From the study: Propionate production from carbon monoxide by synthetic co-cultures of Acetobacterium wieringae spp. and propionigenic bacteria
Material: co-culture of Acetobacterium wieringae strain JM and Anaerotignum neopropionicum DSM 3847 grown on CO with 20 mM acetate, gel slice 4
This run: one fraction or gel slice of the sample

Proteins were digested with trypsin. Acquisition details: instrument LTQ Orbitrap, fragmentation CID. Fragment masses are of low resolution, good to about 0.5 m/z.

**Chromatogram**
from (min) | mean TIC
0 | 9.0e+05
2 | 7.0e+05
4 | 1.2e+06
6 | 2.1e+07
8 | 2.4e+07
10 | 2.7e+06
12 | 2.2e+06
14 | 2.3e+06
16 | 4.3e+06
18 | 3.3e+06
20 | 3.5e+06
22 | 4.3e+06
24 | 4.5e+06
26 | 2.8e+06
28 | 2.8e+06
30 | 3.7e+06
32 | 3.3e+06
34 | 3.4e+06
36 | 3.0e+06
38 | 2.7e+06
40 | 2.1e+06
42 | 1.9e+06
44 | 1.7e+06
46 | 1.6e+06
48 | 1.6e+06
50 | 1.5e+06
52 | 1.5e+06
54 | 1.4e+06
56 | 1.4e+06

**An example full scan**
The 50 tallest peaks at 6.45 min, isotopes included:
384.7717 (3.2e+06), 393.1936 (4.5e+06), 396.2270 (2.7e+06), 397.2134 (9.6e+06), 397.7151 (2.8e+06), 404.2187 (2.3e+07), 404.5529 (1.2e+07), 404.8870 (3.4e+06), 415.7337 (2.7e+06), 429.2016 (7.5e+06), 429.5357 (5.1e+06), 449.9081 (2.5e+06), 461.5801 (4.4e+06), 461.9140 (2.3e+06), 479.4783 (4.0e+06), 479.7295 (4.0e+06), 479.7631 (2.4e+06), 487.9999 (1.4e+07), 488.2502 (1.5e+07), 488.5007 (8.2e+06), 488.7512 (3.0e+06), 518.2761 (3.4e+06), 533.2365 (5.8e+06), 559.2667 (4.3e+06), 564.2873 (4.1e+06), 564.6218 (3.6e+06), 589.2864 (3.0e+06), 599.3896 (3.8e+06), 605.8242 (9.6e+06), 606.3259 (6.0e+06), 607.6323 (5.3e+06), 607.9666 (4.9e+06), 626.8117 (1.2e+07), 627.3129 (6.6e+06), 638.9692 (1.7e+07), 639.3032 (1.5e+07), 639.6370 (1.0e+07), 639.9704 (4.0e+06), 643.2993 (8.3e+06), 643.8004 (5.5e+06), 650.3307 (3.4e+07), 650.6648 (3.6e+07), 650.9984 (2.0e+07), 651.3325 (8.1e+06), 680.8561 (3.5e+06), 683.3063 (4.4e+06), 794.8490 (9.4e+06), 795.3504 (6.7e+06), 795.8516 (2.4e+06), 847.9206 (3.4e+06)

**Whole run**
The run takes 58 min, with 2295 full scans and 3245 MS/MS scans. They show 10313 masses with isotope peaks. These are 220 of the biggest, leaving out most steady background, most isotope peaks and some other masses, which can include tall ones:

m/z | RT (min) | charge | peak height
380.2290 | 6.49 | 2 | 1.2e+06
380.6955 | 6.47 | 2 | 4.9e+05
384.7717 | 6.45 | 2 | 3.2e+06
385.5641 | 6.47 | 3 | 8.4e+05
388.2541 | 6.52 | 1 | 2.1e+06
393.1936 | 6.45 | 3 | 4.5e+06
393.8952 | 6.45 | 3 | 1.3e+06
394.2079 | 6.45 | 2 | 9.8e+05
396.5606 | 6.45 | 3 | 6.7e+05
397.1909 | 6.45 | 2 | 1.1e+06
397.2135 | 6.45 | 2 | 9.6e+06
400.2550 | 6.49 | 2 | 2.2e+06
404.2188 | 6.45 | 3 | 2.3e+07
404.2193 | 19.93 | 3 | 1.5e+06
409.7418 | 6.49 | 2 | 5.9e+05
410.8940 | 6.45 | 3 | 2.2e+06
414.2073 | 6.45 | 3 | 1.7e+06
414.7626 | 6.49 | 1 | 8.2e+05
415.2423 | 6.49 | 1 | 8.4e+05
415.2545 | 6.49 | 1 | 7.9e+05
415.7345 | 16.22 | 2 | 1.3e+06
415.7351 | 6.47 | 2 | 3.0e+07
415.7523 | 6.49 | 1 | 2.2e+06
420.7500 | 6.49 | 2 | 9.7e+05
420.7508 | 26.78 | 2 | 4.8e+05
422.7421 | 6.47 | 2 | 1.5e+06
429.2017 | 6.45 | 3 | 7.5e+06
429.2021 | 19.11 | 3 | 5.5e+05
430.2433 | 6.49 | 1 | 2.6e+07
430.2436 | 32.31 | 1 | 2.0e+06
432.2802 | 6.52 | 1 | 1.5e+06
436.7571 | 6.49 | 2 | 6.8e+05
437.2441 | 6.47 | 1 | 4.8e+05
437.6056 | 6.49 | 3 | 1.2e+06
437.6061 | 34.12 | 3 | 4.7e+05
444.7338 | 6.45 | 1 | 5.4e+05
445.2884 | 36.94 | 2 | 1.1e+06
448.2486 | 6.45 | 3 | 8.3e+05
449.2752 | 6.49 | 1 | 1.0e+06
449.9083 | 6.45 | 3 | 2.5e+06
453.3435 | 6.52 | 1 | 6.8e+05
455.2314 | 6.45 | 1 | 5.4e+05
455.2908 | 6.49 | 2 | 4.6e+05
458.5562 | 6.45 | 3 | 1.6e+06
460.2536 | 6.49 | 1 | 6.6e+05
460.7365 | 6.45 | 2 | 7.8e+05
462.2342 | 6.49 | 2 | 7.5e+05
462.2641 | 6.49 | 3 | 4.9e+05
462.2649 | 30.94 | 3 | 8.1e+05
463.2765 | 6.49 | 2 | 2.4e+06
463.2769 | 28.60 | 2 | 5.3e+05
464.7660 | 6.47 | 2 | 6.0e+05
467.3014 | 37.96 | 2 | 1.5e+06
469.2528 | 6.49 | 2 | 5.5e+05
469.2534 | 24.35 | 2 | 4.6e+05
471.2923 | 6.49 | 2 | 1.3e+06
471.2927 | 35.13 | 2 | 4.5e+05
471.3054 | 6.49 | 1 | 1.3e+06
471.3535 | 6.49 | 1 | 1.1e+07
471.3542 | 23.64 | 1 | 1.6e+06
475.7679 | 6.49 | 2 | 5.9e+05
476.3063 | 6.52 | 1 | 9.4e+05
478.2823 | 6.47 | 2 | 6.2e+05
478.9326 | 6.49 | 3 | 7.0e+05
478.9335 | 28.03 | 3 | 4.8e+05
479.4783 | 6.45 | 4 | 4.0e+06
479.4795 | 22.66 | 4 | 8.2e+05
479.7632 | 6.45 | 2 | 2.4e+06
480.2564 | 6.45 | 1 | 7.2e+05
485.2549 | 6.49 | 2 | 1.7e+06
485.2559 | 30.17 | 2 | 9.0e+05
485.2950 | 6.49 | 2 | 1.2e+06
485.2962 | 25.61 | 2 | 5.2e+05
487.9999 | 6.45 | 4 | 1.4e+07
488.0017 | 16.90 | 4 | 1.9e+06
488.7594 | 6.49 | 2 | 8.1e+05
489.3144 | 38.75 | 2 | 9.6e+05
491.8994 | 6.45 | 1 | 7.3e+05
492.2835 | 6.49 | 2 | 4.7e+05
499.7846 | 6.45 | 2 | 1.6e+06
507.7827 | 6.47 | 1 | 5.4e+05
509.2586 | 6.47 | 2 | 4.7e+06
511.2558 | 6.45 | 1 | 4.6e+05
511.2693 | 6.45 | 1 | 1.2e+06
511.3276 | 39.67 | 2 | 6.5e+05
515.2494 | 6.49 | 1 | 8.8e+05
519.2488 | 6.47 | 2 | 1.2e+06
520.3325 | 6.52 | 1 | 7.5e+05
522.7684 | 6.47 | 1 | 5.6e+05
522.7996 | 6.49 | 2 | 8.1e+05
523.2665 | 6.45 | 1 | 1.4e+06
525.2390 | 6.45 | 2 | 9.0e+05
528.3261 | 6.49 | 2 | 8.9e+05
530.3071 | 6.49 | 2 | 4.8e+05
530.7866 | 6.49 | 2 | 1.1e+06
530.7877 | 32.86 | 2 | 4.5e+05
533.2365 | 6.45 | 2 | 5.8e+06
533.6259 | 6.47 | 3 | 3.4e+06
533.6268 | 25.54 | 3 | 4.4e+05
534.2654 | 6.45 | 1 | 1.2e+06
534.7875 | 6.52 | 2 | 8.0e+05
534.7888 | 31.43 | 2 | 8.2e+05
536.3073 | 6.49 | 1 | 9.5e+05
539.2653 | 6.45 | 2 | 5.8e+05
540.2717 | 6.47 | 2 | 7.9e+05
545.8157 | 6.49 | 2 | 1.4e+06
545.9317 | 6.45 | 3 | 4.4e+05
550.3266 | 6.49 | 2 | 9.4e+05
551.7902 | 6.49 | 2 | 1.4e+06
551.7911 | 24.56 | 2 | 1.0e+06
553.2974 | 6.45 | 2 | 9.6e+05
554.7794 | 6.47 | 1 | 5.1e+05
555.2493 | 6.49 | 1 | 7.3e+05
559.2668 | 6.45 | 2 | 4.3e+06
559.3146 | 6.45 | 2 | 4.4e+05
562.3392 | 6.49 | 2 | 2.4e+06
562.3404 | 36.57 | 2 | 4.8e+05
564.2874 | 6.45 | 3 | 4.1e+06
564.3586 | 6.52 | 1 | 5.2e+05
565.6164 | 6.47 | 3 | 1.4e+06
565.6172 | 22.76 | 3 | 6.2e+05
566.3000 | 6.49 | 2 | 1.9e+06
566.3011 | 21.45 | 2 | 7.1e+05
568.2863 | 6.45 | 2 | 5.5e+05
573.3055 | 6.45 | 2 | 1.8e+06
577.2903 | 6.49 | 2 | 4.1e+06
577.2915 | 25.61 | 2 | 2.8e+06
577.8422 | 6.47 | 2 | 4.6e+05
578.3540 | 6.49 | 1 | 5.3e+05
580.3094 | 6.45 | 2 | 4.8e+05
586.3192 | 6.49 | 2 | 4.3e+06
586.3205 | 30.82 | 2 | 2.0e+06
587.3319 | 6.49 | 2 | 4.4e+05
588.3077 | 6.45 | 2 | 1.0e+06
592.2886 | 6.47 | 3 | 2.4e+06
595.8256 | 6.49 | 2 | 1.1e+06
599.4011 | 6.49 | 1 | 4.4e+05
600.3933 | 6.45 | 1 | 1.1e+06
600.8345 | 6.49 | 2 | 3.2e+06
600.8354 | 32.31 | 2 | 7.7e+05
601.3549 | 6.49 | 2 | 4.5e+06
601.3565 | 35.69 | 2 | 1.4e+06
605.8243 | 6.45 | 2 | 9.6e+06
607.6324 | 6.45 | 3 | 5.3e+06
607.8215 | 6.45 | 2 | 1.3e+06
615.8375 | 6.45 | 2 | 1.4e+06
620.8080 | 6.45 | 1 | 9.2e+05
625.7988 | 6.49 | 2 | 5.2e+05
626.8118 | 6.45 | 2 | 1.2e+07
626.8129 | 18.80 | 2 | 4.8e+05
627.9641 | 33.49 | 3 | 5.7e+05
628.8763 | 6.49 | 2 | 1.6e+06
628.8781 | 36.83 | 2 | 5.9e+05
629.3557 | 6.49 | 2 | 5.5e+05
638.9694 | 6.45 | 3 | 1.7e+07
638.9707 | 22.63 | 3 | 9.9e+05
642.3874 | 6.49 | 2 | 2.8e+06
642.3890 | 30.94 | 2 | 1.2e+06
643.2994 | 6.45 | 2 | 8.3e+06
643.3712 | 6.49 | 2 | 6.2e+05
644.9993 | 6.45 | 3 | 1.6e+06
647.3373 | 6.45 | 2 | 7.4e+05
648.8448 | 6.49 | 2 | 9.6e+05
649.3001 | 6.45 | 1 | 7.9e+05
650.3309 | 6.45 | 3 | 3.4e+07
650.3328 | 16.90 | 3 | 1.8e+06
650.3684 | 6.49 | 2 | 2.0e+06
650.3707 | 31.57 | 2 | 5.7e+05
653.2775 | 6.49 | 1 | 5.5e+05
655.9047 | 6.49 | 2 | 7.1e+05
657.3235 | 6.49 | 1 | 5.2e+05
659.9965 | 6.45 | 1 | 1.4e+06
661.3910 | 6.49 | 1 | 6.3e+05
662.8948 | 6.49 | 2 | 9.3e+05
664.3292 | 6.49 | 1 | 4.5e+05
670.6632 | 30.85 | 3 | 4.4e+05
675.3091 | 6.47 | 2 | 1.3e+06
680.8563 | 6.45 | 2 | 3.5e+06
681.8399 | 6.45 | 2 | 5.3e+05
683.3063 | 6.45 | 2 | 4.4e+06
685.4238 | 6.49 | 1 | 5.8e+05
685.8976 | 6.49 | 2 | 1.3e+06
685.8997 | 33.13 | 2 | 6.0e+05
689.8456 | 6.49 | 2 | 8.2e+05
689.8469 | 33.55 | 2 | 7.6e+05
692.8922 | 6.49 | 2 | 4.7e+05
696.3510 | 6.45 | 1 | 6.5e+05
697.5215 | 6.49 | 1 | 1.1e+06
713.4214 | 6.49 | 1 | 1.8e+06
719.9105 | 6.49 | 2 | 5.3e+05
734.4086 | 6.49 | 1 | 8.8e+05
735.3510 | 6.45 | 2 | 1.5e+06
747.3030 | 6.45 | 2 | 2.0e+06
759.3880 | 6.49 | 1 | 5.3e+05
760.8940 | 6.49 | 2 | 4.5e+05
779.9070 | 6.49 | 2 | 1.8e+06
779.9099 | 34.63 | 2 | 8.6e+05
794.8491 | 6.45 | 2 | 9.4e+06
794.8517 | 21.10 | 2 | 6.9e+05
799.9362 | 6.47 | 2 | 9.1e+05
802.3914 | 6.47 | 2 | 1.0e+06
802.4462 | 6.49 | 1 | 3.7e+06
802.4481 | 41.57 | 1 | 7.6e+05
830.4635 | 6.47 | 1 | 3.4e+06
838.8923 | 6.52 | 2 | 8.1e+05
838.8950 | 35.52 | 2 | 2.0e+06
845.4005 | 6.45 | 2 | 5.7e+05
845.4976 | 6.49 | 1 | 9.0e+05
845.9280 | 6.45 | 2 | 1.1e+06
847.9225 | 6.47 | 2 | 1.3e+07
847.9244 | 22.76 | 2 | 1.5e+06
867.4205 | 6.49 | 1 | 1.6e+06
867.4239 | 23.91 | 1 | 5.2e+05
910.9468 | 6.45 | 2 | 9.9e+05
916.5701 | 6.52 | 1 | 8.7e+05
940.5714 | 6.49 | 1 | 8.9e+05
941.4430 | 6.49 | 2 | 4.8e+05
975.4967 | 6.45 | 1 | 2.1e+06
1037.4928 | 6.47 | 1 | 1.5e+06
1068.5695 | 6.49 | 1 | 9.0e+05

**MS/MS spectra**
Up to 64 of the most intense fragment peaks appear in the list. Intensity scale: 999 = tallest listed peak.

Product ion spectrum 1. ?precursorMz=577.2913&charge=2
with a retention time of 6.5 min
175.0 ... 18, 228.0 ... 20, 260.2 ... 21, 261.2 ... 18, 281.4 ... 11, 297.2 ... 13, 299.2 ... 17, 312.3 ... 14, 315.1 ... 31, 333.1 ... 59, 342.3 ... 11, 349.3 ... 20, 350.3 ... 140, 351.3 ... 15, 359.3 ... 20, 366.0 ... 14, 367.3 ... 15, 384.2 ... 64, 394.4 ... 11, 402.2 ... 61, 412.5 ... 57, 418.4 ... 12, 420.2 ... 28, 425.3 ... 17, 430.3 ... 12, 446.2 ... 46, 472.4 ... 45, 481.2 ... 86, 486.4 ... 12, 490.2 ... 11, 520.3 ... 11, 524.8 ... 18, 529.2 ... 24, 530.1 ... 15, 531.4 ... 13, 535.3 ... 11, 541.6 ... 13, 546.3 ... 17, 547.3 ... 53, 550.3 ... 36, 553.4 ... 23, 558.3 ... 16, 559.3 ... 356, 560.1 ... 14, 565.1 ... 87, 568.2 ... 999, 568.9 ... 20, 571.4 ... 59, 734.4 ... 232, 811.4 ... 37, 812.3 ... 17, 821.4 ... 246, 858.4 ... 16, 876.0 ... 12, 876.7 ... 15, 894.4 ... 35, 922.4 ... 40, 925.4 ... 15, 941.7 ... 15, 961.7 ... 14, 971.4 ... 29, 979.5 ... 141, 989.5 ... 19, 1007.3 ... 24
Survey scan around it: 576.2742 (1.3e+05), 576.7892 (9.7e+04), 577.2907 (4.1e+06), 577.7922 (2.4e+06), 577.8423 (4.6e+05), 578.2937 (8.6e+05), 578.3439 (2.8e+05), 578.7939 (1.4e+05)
Candidate peptides:
1. SSGTSYPDVLK, probability 0.99
Source protein: Serine protease 1 (PRSS1, P00760, Bos taurus), a common contaminant
Annotation:
- 260.2: y2
- 315.1: b4-H2O
- 333.1: b4
- 359.3: y3
- 420.2: b5
- 481.2: y9-H2O++
- 565.1: b6-H2O
- 568.2: parent-H2O++
- 571.4: y5
- 734.4: y6
- 821.4: y7
- 894.4: b9
- 922.4: y8
- 979.5: y9

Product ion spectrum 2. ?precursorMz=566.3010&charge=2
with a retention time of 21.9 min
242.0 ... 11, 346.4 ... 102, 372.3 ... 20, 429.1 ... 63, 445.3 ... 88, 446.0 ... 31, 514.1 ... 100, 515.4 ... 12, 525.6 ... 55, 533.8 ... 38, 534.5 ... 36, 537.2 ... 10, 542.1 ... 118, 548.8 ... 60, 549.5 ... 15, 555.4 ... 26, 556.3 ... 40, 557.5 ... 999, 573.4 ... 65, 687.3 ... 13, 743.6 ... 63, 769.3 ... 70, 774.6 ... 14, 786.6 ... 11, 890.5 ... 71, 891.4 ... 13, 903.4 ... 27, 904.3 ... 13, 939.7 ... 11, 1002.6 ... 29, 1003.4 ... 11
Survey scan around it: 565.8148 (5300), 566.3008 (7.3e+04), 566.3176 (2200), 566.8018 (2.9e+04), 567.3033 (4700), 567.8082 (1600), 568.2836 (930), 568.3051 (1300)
Candidate peptides:
1. QIM(+15.99)GIQVGNR, probability 0.99
Source protein: Iron-only hydrogenase system regulator (FXB42_09485, A0A5D0WMP7, Acetobacterium wieringae)
Annotation:
- 346.4: y3
- 429.1: b4-NH3
- 445.3: y4
- 542.1: b5-NH3
- 555.4: y5-H2O
- 556.3: y5-NH3
- 557.5: parent-H2O++
- 573.4: y5
- 743.6: y7
- 769.3: b7-NH3
- 890.5: y8
- 891.4: y8 isotope

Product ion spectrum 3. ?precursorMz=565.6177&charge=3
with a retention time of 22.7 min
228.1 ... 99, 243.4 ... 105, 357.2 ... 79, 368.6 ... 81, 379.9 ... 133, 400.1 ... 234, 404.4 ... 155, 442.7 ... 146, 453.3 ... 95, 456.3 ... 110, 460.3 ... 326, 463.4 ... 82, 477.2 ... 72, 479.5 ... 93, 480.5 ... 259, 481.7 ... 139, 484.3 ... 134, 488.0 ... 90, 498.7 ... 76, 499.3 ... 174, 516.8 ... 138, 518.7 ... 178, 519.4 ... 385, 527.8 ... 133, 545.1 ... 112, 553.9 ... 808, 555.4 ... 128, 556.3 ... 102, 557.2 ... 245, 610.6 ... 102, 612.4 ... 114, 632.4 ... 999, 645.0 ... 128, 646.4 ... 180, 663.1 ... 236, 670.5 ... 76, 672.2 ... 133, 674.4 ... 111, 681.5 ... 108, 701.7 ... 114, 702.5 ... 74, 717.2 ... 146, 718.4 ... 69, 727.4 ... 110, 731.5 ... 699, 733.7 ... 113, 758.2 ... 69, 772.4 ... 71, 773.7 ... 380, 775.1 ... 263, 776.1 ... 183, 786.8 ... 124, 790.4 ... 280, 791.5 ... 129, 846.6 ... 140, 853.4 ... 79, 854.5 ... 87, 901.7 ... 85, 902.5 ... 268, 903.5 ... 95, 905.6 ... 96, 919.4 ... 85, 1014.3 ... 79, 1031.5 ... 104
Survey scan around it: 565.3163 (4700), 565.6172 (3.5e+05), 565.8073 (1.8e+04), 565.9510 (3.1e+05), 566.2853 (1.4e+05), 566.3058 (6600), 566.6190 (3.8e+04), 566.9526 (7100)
Candidate peptides:
1. NGYQVTIEGGNSTVQK, probability 0.90
Source protein: Type II secretion system protein (FXB42_03750, A0A5D0WTF1, Acetobacterium wieringae)
Annotation:
- 357.2: y3-NH3
- 453.3: b8++
- 460.3: y9++
- 516.8: y10++
- 545.1: y5-NH3 or b5-NH3
- 610.6: b12++
- 663.1: b6
- 758.2: b7-H2O
- 775.1: b15++
- 919.4: y9
- 1014.3: y10-H2O

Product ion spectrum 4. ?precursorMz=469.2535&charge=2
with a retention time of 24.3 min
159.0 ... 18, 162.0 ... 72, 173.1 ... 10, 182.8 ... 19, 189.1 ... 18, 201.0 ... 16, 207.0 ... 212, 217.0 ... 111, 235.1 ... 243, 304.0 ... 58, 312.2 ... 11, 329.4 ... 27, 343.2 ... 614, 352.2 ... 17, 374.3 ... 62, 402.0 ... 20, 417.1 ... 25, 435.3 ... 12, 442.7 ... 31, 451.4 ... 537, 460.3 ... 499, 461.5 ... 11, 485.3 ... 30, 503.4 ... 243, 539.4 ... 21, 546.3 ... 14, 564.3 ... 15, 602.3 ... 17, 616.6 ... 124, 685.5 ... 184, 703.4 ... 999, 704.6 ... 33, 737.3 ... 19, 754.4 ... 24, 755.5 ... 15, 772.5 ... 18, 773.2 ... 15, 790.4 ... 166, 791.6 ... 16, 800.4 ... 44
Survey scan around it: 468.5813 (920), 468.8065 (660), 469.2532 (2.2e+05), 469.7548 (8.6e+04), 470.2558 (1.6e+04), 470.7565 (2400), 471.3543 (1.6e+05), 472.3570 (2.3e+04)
Candidate peptides:
1. FSSIEGGLK, probability 0.99
Source protein: Flavodoxin (CLNEO_22200, A0A136WCU3, Anaerotignum neopropionicum)
Annotation:
- 207.0: a2
- 217.0: b2-H2O
- 235.1: b2
- 304.0: b3-H2O
- 343.2: y7-H2O++
- 374.3: y4
- 417.1: b4-H2O
- 460.3: parent-H2O++
- 485.3: y5-H2O
- 503.4: y5
- 616.6: y6
- 685.5: y7-H2O
- 703.4: y7
- 704.6: y7 isotope
- 790.4: y8

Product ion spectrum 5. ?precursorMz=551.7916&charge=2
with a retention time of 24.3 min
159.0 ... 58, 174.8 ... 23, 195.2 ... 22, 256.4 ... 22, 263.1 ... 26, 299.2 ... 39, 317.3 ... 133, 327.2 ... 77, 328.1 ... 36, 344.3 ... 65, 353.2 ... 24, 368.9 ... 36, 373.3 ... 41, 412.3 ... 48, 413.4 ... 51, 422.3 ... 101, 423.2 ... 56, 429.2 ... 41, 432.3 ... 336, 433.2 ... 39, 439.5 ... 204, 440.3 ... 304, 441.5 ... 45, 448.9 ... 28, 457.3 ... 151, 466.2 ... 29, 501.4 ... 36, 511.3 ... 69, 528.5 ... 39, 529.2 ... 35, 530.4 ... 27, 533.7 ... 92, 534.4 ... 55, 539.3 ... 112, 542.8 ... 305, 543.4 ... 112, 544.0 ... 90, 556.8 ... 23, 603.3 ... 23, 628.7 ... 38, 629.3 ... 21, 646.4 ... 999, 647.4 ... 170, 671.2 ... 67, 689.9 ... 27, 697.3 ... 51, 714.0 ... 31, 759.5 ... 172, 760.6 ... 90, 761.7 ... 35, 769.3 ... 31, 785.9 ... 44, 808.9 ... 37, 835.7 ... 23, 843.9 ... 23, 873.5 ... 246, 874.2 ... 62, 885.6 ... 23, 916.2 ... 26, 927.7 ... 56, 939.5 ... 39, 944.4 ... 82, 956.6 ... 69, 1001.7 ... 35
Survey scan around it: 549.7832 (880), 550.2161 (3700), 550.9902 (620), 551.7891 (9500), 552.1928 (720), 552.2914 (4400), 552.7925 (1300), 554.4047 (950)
Candidate peptides:
1. TGANLVDDGLK, probability 0.99
Source protein: Flavodoxin (FXB42_15420, A0A5D0WIV0, Acetobacterium wieringae)
Annotation:
- 299.2: y3-H2O
- 317.3: y3
- 327.2: b4-NH3
- 344.3: b4
- 432.3: y4
- 433.2: y4 isotope
- 440.3: b5-NH3
- 441.5: b5-NH3 isotope
- 457.3: b5
- 529.2: y5-H2O
- 539.3: b6-NH3
- 542.8: parent-H2O++
- 629.3: y6-NH3
- 646.4: y6
- 647.4: y6 isotope
- 759.5: y7
- 760.6: y7 isotope
- 769.3: b8-NH3
- 873.5: y8
- 939.5: b10-NH3
- 944.4: y9
- 956.6: b10
- 1001.7: y10

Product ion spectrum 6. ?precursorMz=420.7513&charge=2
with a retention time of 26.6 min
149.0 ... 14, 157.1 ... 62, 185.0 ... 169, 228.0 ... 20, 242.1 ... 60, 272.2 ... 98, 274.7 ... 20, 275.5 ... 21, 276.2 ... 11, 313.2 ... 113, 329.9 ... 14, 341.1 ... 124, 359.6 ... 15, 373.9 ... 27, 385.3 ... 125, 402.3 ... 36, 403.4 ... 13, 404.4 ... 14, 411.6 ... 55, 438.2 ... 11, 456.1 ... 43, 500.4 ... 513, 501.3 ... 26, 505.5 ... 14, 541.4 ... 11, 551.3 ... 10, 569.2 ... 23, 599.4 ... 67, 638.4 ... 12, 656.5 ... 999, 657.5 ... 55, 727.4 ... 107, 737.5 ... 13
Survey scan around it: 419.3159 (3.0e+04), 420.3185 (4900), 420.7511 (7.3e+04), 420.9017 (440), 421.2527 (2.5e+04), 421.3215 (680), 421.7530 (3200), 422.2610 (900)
Candidate peptides:
1. IAGVDLPR, probability 0.99
Source protein: Small ribosomal subunit protein uS13 (rpsM, A0A1F2PM69, Acetobacterium wieringae)
Annotation:
- 185.0: b2
- 242.1: b3
- 272.2: y2
- 313.2: a4
- 341.1: b4
- 385.3: y3
- 456.1: b5
- 500.4: y4
- 501.3: y4 isotope
- 569.2: b6
- 599.4: y5
- 656.5: y6
- 657.5: y6 isotope
- 727.4: y7

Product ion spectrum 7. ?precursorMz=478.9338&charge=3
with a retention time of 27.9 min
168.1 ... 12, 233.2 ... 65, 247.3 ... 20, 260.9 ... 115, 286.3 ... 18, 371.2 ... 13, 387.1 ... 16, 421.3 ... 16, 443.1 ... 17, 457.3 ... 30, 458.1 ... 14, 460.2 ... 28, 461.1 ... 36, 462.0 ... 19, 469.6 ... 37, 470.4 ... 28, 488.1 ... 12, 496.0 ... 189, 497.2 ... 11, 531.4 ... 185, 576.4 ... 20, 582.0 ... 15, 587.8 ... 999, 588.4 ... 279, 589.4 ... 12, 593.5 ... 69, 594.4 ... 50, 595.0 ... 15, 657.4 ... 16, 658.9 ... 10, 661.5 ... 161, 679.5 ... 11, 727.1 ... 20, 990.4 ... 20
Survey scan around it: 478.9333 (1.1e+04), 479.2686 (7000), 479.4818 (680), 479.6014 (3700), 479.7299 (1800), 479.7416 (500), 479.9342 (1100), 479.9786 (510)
Candidate peptides:
1. IFIAPNADPAIHR, probability 0.99
Source protein: Uncharacterized protein (ACWI_06640, A0A1F2PMJ3, Acetobacterium wieringae)
Annotation:
- 260.9: b2
- 461.1: b9-H2O++
- 496.0: y4
- 497.2: y4 isotope
- 531.4: y10++
- 587.8: y11++
- 661.5: y12++
- 727.1: b7

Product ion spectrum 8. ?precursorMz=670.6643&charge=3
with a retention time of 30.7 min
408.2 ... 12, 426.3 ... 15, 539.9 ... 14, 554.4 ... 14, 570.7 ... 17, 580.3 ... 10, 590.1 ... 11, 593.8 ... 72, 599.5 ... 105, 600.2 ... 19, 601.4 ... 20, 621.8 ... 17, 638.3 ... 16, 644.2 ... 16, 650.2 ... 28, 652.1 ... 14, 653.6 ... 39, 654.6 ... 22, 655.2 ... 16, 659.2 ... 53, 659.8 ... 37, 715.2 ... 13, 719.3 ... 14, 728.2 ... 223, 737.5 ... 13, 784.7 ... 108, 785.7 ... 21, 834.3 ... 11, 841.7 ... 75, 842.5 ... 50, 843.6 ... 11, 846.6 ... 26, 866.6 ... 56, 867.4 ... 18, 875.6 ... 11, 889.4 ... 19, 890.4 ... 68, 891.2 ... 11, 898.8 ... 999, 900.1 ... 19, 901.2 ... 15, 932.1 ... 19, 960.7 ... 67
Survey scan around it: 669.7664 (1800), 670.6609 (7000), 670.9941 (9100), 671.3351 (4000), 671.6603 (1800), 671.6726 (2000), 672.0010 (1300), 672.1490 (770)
Candidate peptides:
1. TLNNLM(+15.99)EAFAGESQANRK, probability 0.99
Source protein: Nigerythrin (ngr, A0A1F2PHY6, Acetobacterium wieringae)
Annotation:
- 599.5: y16+++
- 728.2: y13++
- 784.7: y14++
- 841.7: y15++
- 898.8: y16++
- 960.7: y9

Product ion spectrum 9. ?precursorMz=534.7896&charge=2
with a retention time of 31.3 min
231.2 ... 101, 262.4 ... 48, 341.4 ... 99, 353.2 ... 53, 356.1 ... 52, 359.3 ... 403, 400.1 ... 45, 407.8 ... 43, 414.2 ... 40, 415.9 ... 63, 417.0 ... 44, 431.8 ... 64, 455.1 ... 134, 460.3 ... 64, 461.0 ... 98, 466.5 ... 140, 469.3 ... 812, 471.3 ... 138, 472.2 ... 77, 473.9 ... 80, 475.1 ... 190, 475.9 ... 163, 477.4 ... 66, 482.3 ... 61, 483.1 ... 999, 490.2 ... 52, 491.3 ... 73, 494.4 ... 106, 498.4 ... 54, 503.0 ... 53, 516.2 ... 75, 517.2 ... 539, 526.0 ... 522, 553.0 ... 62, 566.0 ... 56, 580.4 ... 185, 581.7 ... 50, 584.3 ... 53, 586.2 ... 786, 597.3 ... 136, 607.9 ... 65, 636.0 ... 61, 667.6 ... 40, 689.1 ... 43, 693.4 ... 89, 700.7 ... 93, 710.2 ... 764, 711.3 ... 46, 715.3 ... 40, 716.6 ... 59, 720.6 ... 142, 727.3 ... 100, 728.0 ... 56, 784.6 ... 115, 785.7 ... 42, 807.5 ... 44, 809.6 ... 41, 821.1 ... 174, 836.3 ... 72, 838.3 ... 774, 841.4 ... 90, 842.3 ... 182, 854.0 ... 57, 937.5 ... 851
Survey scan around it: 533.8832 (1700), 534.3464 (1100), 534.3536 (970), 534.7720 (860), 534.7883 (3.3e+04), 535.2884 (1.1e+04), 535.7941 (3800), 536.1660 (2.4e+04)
Candidate peptides:
1. GPQAENIQVI, probability 0.99
Source protein: Cold shock protein 2 (cspL, A0A1F2PKT1, Acetobacterium wieringae)
Annotation:
- 231.2: y2
- 359.3: y3
- 455.1: y4-NH3 or a5
- 483.1: b5
- 526.0: parent-H2O++
- 586.2: y5
- 597.3: b6
- 693.4: b7-NH3
- 710.2: b7
- 711.3: b7 isotope
- 715.3: y6
- 838.3: b8
- 937.5: b9

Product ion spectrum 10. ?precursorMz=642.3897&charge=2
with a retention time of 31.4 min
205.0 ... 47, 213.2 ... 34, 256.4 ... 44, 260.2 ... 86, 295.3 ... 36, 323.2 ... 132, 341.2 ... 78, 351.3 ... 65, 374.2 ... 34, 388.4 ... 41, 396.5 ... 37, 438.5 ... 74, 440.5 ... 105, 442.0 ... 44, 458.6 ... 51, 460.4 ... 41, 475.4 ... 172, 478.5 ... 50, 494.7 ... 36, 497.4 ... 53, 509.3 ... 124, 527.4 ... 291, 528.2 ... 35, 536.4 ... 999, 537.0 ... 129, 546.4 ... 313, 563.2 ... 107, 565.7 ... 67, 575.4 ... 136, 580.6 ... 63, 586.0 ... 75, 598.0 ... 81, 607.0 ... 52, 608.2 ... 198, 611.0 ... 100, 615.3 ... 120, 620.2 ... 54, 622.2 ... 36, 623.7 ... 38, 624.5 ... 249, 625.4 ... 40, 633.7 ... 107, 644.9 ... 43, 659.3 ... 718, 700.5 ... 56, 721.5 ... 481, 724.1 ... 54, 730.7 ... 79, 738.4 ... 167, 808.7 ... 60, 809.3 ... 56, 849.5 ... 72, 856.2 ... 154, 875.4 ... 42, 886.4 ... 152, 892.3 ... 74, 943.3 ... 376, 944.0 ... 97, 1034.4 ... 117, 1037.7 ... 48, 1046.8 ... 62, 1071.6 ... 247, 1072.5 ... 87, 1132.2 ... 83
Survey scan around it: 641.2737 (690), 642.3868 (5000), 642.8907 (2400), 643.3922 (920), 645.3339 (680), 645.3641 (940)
Candidate peptides:
1. LVQGNLIATNLK, probability 0.99
Source protein: 6,7-dimethyl-8-ribityllumazine synthase (ribH, A0A136WC17, Anaerotignum neopropionicum)
Annotation:
- 213.2: b2
- 260.2: y2
- 323.2: b3-H2O
- 341.2: b3
- 374.2: y3
- 475.4: y4
- 527.4: y10-H2O++
- 536.4: y10++
- 546.4: y5
- 586.0: y11++
- 608.2: b6-NH3
- 633.7: parent-H2O++
- 659.3: y6
- 721.5: b7-NH3
- 738.4: b7
- 809.3: b8
- 886.4: y8
- 892.3: b9-H2O
- 943.3: y9
- 1071.6: y10
- 1072.5: y10 isotope

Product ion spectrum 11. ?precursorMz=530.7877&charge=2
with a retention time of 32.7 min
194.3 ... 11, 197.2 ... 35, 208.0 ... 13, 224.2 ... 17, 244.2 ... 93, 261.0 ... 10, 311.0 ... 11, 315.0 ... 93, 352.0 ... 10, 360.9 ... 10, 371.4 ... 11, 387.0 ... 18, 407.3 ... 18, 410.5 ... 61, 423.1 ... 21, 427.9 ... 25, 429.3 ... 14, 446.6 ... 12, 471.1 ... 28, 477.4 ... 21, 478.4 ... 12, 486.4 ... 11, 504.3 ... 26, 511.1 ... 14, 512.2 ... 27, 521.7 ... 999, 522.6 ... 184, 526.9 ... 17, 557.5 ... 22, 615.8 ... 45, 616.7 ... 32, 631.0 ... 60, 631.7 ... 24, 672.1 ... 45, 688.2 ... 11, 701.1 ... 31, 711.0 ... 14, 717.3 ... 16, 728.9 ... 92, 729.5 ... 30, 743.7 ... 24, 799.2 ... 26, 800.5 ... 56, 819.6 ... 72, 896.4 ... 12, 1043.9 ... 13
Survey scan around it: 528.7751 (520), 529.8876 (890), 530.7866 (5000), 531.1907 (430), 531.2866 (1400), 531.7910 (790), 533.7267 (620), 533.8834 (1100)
Candidate peptides:
1. QLFDEIAPK, probability 0.99
Source protein: Large ribosomal subunit protein bL17 (rplQ, A0A1F2PMC4, Acetobacterium wieringae)
Annotation:
- 244.2: y2
- 315.0: y3
- 504.3: b4
- 521.7: parent-H2O++
- 557.5: y5
- 729.5: b6-NH3
- 799.2: b7-H2O
- 800.5: b7-NH3
- 819.6: y7

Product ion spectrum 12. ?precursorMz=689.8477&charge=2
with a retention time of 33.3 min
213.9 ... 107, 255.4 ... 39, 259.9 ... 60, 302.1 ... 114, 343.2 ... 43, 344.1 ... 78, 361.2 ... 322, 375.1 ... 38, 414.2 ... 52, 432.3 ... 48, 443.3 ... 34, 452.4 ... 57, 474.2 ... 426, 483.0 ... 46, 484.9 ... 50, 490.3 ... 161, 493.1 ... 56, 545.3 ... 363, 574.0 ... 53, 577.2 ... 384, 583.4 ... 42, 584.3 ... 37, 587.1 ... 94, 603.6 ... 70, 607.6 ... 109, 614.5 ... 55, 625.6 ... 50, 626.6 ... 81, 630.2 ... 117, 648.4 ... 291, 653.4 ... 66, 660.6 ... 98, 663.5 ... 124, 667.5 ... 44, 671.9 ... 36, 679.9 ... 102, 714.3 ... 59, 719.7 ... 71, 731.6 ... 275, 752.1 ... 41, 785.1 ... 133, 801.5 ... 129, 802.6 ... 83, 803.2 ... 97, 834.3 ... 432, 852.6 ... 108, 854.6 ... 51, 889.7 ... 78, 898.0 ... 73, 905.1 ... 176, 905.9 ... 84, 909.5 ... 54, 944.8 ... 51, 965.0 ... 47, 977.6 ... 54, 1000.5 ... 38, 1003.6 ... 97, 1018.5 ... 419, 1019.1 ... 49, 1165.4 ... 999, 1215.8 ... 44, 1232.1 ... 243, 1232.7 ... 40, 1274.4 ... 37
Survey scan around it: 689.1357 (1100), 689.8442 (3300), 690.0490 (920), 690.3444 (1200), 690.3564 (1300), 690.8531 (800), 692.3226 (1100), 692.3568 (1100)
Candidate peptides:
1. NVFLADAASDDIK, probability 0.99
Source protein: Hsp20/alpha crystallin family protein (LNN31_06690, A0ABY6HIH9, Acetobacterium wieringae)
Annotation:
- 213.9: b2
- 343.2: b3-H2O
- 344.1: b3-NH3
- 361.2: b3
- 375.1: y3
- 474.2: b4
- 490.3: y4
- 545.3: b5
- 577.2: y5
- 583.4: y11++
- 630.2: y6-H2O
- 648.4: y6
- 660.6: b6
- 714.3: b7-NH3
- 834.3: y8
- 905.1: y9
- 1000.5: y10-H2O
- 1018.5: y10
- 1165.4: y11
- 1232.7: b12

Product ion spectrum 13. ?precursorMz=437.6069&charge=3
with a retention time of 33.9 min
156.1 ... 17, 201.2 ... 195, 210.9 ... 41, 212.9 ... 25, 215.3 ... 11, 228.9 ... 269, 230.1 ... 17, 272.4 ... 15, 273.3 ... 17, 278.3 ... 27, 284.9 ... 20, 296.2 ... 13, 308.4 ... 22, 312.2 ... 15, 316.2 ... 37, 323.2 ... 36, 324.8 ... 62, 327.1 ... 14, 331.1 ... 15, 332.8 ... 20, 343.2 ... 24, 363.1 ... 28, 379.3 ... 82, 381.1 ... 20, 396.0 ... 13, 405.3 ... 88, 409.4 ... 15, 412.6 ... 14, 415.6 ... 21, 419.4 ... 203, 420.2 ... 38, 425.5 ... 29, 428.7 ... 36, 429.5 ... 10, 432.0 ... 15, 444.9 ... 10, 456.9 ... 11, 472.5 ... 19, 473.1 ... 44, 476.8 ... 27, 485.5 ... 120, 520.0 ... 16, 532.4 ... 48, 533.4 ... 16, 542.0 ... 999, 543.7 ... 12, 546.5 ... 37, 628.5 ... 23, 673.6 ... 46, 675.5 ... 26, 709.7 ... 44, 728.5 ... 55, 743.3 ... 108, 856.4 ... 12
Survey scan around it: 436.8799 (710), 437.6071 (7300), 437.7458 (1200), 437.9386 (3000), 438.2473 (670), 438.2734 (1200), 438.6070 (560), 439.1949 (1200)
Candidate peptides:
1. DIIIKPIITER, probability 0.95
Source protein: Large ribosomal subunit protein uL23 (rplW, A0A5D0WNH1, Acetobacterium wieringae)
Annotation:
- 201.2: a2
- 316.2: y5++
- 405.3: y3
- 485.5: y8++
- 542.0: y9++
- 728.5: y6

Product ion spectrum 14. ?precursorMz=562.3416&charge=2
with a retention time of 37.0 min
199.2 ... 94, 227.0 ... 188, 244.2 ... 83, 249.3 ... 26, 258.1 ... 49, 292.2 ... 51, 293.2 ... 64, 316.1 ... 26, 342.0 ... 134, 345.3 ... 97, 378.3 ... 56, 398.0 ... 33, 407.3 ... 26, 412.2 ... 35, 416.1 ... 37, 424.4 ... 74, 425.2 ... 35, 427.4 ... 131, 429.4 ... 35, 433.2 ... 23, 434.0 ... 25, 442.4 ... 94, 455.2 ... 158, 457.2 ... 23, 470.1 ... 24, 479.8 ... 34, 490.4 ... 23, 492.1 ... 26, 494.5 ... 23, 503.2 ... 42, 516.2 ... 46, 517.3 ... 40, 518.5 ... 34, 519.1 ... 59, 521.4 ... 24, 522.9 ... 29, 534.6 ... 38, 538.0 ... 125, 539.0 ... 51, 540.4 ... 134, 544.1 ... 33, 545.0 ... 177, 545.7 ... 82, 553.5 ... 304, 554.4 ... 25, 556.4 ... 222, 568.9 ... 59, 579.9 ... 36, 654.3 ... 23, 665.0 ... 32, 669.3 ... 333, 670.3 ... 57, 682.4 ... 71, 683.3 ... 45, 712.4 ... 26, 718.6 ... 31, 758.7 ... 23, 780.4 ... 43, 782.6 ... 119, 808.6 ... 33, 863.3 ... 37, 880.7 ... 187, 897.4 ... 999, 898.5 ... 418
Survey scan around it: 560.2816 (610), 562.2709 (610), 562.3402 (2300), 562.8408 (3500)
Candidate peptides:
1. LIDILNPTPK, probability 0.99
Source protein: Small ribosomal subunit protein uS10 (rpsJ, A0A1F2PM94, Acetobacterium wieringae)
Annotation:
- 199.2: a2
- 227.0: b2
- 244.2: y2
- 342.0: b3
- 345.3: y3
- 424.4: y4-H2O
- 427.4: a4
- 442.4: y4
- 455.2: b4
- 540.4: a5
- 553.5: parent-H2O++
- 556.4: y5
- 669.3: y6
- 670.3: y6 isotope
- 682.4: b6
- 782.6: y7
- 880.7: b8
- 897.4: y8
- 898.5: y8 isotope

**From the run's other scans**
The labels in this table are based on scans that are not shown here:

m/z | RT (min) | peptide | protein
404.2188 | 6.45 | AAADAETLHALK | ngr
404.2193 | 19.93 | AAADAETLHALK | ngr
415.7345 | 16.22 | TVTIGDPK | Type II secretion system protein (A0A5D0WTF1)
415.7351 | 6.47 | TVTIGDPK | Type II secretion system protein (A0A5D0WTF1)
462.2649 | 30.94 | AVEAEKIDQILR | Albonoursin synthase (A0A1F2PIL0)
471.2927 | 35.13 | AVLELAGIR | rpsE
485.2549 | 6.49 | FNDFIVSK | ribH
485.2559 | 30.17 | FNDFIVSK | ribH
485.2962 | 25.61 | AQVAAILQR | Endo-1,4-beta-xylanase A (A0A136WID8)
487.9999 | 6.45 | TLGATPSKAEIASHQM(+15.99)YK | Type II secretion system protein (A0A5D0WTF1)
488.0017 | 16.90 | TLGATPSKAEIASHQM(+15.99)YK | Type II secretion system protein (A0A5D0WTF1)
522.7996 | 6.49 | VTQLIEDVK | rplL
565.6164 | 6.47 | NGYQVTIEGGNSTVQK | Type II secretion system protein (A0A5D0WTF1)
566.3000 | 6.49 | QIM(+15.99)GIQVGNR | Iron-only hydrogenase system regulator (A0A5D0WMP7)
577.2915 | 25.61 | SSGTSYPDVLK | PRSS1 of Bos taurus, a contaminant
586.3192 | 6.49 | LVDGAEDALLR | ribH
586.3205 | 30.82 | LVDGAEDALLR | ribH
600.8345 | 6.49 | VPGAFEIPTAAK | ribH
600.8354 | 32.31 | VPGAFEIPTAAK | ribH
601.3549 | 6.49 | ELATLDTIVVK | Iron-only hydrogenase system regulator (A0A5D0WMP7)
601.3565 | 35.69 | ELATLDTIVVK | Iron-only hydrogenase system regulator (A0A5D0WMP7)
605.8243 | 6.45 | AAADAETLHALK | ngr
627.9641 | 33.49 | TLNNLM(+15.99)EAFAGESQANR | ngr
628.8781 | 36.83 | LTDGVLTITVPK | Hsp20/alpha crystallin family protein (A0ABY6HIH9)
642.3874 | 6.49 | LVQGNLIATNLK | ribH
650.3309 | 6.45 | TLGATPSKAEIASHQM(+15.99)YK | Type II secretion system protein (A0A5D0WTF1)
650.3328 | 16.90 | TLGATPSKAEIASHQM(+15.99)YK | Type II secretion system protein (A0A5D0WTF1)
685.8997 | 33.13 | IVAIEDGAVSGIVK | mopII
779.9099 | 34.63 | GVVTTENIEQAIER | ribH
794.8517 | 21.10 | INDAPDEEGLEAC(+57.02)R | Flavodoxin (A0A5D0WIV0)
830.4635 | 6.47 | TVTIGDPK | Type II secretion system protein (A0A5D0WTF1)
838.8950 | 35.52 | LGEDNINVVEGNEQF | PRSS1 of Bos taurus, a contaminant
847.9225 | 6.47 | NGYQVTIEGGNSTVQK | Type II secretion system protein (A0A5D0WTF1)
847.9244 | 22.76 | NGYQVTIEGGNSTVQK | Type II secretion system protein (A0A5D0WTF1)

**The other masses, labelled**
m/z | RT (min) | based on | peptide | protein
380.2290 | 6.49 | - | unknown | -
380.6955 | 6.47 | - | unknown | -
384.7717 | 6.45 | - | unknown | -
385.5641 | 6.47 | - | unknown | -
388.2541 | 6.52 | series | likely a PEG-type polymer or detergent, in a series with steps of C2H4O | -
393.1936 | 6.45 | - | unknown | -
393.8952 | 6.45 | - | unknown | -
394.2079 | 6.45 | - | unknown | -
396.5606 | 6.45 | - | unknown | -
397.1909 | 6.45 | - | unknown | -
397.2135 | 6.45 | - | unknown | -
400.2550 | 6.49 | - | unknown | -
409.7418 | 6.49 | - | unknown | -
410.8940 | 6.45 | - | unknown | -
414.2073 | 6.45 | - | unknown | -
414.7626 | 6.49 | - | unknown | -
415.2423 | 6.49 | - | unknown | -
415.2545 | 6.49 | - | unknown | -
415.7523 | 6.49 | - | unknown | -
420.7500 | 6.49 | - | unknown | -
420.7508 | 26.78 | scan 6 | IAGVDLPR | rpsM
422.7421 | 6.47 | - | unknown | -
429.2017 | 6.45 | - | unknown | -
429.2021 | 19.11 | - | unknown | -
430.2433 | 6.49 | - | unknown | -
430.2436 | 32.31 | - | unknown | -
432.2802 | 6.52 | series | likely a PEG-type polymer or detergent, in a series with steps of C2H4O | -
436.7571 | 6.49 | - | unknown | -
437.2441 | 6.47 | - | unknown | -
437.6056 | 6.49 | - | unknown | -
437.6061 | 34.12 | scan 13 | DIIIKPIITER | rplW
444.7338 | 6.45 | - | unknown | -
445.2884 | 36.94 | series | likely a PEG-type polymer or detergent, in a series with steps of C2H4O | -
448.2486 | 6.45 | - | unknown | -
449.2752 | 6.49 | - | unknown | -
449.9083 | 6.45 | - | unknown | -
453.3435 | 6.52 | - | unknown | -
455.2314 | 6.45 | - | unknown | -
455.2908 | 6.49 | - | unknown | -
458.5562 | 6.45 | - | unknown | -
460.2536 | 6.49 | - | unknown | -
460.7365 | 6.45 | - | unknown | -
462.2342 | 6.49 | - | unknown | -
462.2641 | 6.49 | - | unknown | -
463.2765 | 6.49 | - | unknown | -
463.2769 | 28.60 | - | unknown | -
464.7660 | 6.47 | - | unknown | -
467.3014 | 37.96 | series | likely a PEG-type polymer or detergent, in a series with steps of C2H4O | -
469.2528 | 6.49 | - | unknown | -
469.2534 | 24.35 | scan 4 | FSSIEGGLK | Flavodoxin (A0A136WCU3)
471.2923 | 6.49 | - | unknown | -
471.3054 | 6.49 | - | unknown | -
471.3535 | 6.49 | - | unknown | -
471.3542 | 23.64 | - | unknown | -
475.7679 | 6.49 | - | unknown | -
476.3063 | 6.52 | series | likely a PEG-type polymer or detergent, in a series with steps of C2H4O | -
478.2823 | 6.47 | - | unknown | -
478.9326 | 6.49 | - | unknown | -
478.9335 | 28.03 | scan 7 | IFIAPNADPAIHR | Uncharacterized protein (A0A1F2PMJ3)
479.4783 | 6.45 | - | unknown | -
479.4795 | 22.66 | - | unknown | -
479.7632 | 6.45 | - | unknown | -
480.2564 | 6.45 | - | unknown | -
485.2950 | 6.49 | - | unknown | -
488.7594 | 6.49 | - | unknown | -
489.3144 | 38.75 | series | likely a PEG-type polymer or detergent, in a series with steps of C2H4O | -
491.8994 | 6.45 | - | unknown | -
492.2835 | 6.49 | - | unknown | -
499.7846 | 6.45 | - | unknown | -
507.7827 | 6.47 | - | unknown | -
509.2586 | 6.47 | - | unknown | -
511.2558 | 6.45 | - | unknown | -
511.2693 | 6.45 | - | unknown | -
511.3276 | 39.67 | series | likely a PEG-type polymer or detergent, in a series with steps of C2H4O | -
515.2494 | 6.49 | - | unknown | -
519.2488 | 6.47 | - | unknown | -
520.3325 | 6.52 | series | likely a PEG-type polymer or detergent, in a series with steps of C2H4O | -
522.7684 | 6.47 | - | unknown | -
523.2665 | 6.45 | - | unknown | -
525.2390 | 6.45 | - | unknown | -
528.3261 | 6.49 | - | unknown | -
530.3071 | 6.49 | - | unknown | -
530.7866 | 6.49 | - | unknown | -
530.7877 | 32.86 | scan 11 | QLFDEIAPK | rplQ
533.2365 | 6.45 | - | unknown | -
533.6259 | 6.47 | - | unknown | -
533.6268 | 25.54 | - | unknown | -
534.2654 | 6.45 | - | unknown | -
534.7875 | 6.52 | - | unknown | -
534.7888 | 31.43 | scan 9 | GPQAENIQVI | cspL
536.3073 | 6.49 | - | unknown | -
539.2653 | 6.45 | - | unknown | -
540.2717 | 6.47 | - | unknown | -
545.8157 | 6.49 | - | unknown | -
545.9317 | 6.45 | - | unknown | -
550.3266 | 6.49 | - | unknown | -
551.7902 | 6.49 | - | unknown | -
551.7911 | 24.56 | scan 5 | TGANLVDDGLK | Flavodoxin (A0A5D0WIV0)
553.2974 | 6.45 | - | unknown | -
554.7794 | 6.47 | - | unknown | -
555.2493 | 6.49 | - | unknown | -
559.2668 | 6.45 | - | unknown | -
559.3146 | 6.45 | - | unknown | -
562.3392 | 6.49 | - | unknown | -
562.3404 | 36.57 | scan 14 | LIDILNPTPK | rpsJ
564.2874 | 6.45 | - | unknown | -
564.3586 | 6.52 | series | likely a PEG-type polymer or detergent, in a series with steps of C2H4O | -
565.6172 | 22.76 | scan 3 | NGYQVTIEGGNSTVQK | Type II secretion system protein (A0A5D0WTF1)
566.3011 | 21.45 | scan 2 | QIM(+15.99)GIQVGNR | Iron-only hydrogenase system regulator (A0A5D0WMP7)
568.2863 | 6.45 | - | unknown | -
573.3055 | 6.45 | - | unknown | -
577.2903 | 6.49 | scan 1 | SSGTSYPDVLK | PRSS1 of Bos taurus, a contaminant
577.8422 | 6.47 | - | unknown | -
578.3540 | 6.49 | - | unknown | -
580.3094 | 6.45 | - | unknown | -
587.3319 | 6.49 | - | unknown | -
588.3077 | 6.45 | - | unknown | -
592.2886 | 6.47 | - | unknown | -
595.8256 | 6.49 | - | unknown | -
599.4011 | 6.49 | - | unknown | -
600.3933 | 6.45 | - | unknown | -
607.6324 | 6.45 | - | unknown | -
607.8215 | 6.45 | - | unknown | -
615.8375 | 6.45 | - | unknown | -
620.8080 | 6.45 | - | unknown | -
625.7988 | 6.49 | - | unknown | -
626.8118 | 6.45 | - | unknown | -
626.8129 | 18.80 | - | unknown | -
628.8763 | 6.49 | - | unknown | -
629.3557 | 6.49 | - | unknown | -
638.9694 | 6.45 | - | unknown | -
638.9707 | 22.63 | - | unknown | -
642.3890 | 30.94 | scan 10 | LVQGNLIATNLK | ribH
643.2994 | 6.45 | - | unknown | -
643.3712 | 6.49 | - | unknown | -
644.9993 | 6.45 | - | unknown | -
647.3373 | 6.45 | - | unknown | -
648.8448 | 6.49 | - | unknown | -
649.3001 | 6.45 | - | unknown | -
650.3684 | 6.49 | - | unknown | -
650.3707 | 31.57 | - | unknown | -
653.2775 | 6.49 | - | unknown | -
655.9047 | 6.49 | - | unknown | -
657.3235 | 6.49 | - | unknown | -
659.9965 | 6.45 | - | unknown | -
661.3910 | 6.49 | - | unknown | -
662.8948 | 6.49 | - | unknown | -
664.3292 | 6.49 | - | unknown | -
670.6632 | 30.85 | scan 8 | TLNNLM(+15.99)EAFAGESQANRK | ngr
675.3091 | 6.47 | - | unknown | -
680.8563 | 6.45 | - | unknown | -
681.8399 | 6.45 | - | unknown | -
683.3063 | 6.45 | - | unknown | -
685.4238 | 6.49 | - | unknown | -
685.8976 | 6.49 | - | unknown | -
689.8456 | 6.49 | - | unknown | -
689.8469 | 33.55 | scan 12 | NVFLADAASDDIK | Hsp20/alpha crystallin family protein (A0ABY6HIH9)
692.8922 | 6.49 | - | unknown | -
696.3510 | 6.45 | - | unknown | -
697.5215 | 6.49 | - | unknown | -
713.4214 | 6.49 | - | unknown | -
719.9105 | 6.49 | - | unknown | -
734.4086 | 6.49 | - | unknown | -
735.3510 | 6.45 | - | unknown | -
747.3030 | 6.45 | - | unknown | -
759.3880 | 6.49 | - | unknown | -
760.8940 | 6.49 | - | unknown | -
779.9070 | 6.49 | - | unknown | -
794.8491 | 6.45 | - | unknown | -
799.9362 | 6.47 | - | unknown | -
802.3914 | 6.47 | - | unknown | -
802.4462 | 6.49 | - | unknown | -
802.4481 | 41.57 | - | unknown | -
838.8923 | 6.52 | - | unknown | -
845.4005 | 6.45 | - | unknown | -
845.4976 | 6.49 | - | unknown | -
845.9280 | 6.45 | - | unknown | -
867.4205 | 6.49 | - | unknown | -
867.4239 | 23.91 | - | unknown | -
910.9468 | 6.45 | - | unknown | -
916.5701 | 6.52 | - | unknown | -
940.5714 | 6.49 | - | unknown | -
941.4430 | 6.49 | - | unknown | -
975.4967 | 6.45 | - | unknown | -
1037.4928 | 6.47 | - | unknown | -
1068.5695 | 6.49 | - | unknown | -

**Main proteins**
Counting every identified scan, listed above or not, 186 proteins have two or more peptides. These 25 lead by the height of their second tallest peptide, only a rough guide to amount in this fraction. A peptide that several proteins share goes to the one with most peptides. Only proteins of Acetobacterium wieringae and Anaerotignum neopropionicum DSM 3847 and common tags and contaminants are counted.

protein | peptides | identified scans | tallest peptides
Type II secretion system protein (FXB42_03750, A0A5D0WTF1, Acetobacterium wieringae) | 15 | 53 | 3.4e+07 3.0e+07 1.3e+07
6,7-dimethyl-8-ribityllumazine synthase (ribH, A0A136WC17, Anaerotignum neopropionicum) | 12 | 38 | 4.3e+06 3.2e+06 2.8e+06
Serine protease 1 (PRSS1, P00760, Bos taurus), a common contaminant | 17 | 39 | 4.1e+06 2.0e+06 3.5e+05
Iron-only hydrogenase system regulator (FXB42_09485, A0A5D0WMP7, Acetobacterium wieringae) | 9 | 20 | 4.5e+06 1.9e+06 3.1e+05
Flavodoxin (FXB42_15420, A0A5D0WIV0, Acetobacterium wieringae) | 7 | 18 | 1.0e+06 6.9e+05 1.9e+05
Hsp20/alpha crystallin family protein (LNN31_06690, A0ABY6HIH9, Acetobacterium wieringae) | 10 | 13 | 7.6e+05 5.9e+05 3.3e+04
Nigerythrin (ngr, A0A1F2PHY6, Acetobacterium wieringae) | 16 | 29 | 2.3e+07 5.7e+05 4.4e+05
Uncharacterized protein (ACWI_06640, A0A1F2PMJ3, Acetobacterium wieringae) | 4 | 6 | 5.8e+05 4.8e+05 2.2e+04
Large ribosomal subunit protein bL21 (rplU, A0A1F2PGC4, Acetobacterium wieringae) | 4 | 6 | 4.1e+05 3.3e+05 3.1e+05
Co-chaperonin GroES (groS, A0A1F2PE24, Acetobacterium wieringae) | 5 | 7 | 4.2e+05 3.0e+05 8.3e+04
Albonoursin synthase (albA_1, A0A1F2PIL0, Acetobacterium wieringae) | 8 | 11 | 8.1e+05 2.7e+05 1.5e+05
Large ribosomal subunit protein bL12 (rplL, A0A1F2PDB3, Acetobacterium wieringae) | 6 | 9 | 8.1e+05 2.3e+05 2.1e+05
Endo-1,4-beta-xylanase A (xynA1_1, A0A136WID8, Anaerotignum neopropionicum) | 9 | 17 | 5.2e+05 2.0e+05 7.0e+04
Twitching motility protein PilT (FXB42_14000, A0A5D0WIJ7, Acetobacterium wieringae) | 7 | 11 | 3.9e+05 2.0e+05 1.1e+05
Small ribosomal subunit protein uS13 (rpsM, A0A1F2PM69, Acetobacterium wieringae) | 6 | 8 | 4.8e+05 2.0e+05 1.7e+05
Large ribosomal subunit protein uL13 (rplM, A0A1F2PM87, Acetobacterium wieringae) | 2 | 2 | 2.4e+05 1.7e+05
ATP synthase subunit delta (atpH_2, A0A1F2PHD7, Acetobacterium wieringae) | 5 | 6 | 2.4e+05 1.6e+05 6.0e+04
Large ribosomal subunit protein bL17 (rplQ, A0A1F2PMC4, Acetobacterium wieringae) | 4 | 7 | 4.5e+05 1.4e+05 5.8e+04
Small ribosomal subunit protein uS7 (rpsG, A0A1F2PDK2, Acetobacterium wieringae) | 8 | 13 | 2.8e+05 1.2e+05 8.4e+04
Small ribosomal subunit protein uS5 (rpsE, A0A1F2PKD7, Acetobacterium wieringae) | 7 | 10 | 4.5e+05 1.2e+05 6.2e+04
ACT domain protein (ACWI_22440, A0A1F2PGF4, Acetobacterium wieringae) | 6 | 6 | 1.3e+05 1.2e+05 4.8e+04
Large ribosomal subunit protein uL15 (rplO, A0A1F2PLJ5, Acetobacterium wieringae) | 5 | 7 | 2.4e+05 9.1e+04 8.1e+04
Large ribosomal subunit protein bL9 (rplI, A0A5D0WTW4, Acetobacterium wieringae) | 4 | 4 | 1.0e+05 8.6e+04 0
Large ribosomal subunit protein uL30 (rpmD, A0A1F2PLV4, Acetobacterium wieringae) | 5 | 6 | 1.3e+05 8.5e+04 7.4e+04
Diol dehydratase small subunit (pduE, A0A1F2PGS5, Acetobacterium wieringae) | 8 | 13 | 9.0e+04 6.3e+04 2.9e+04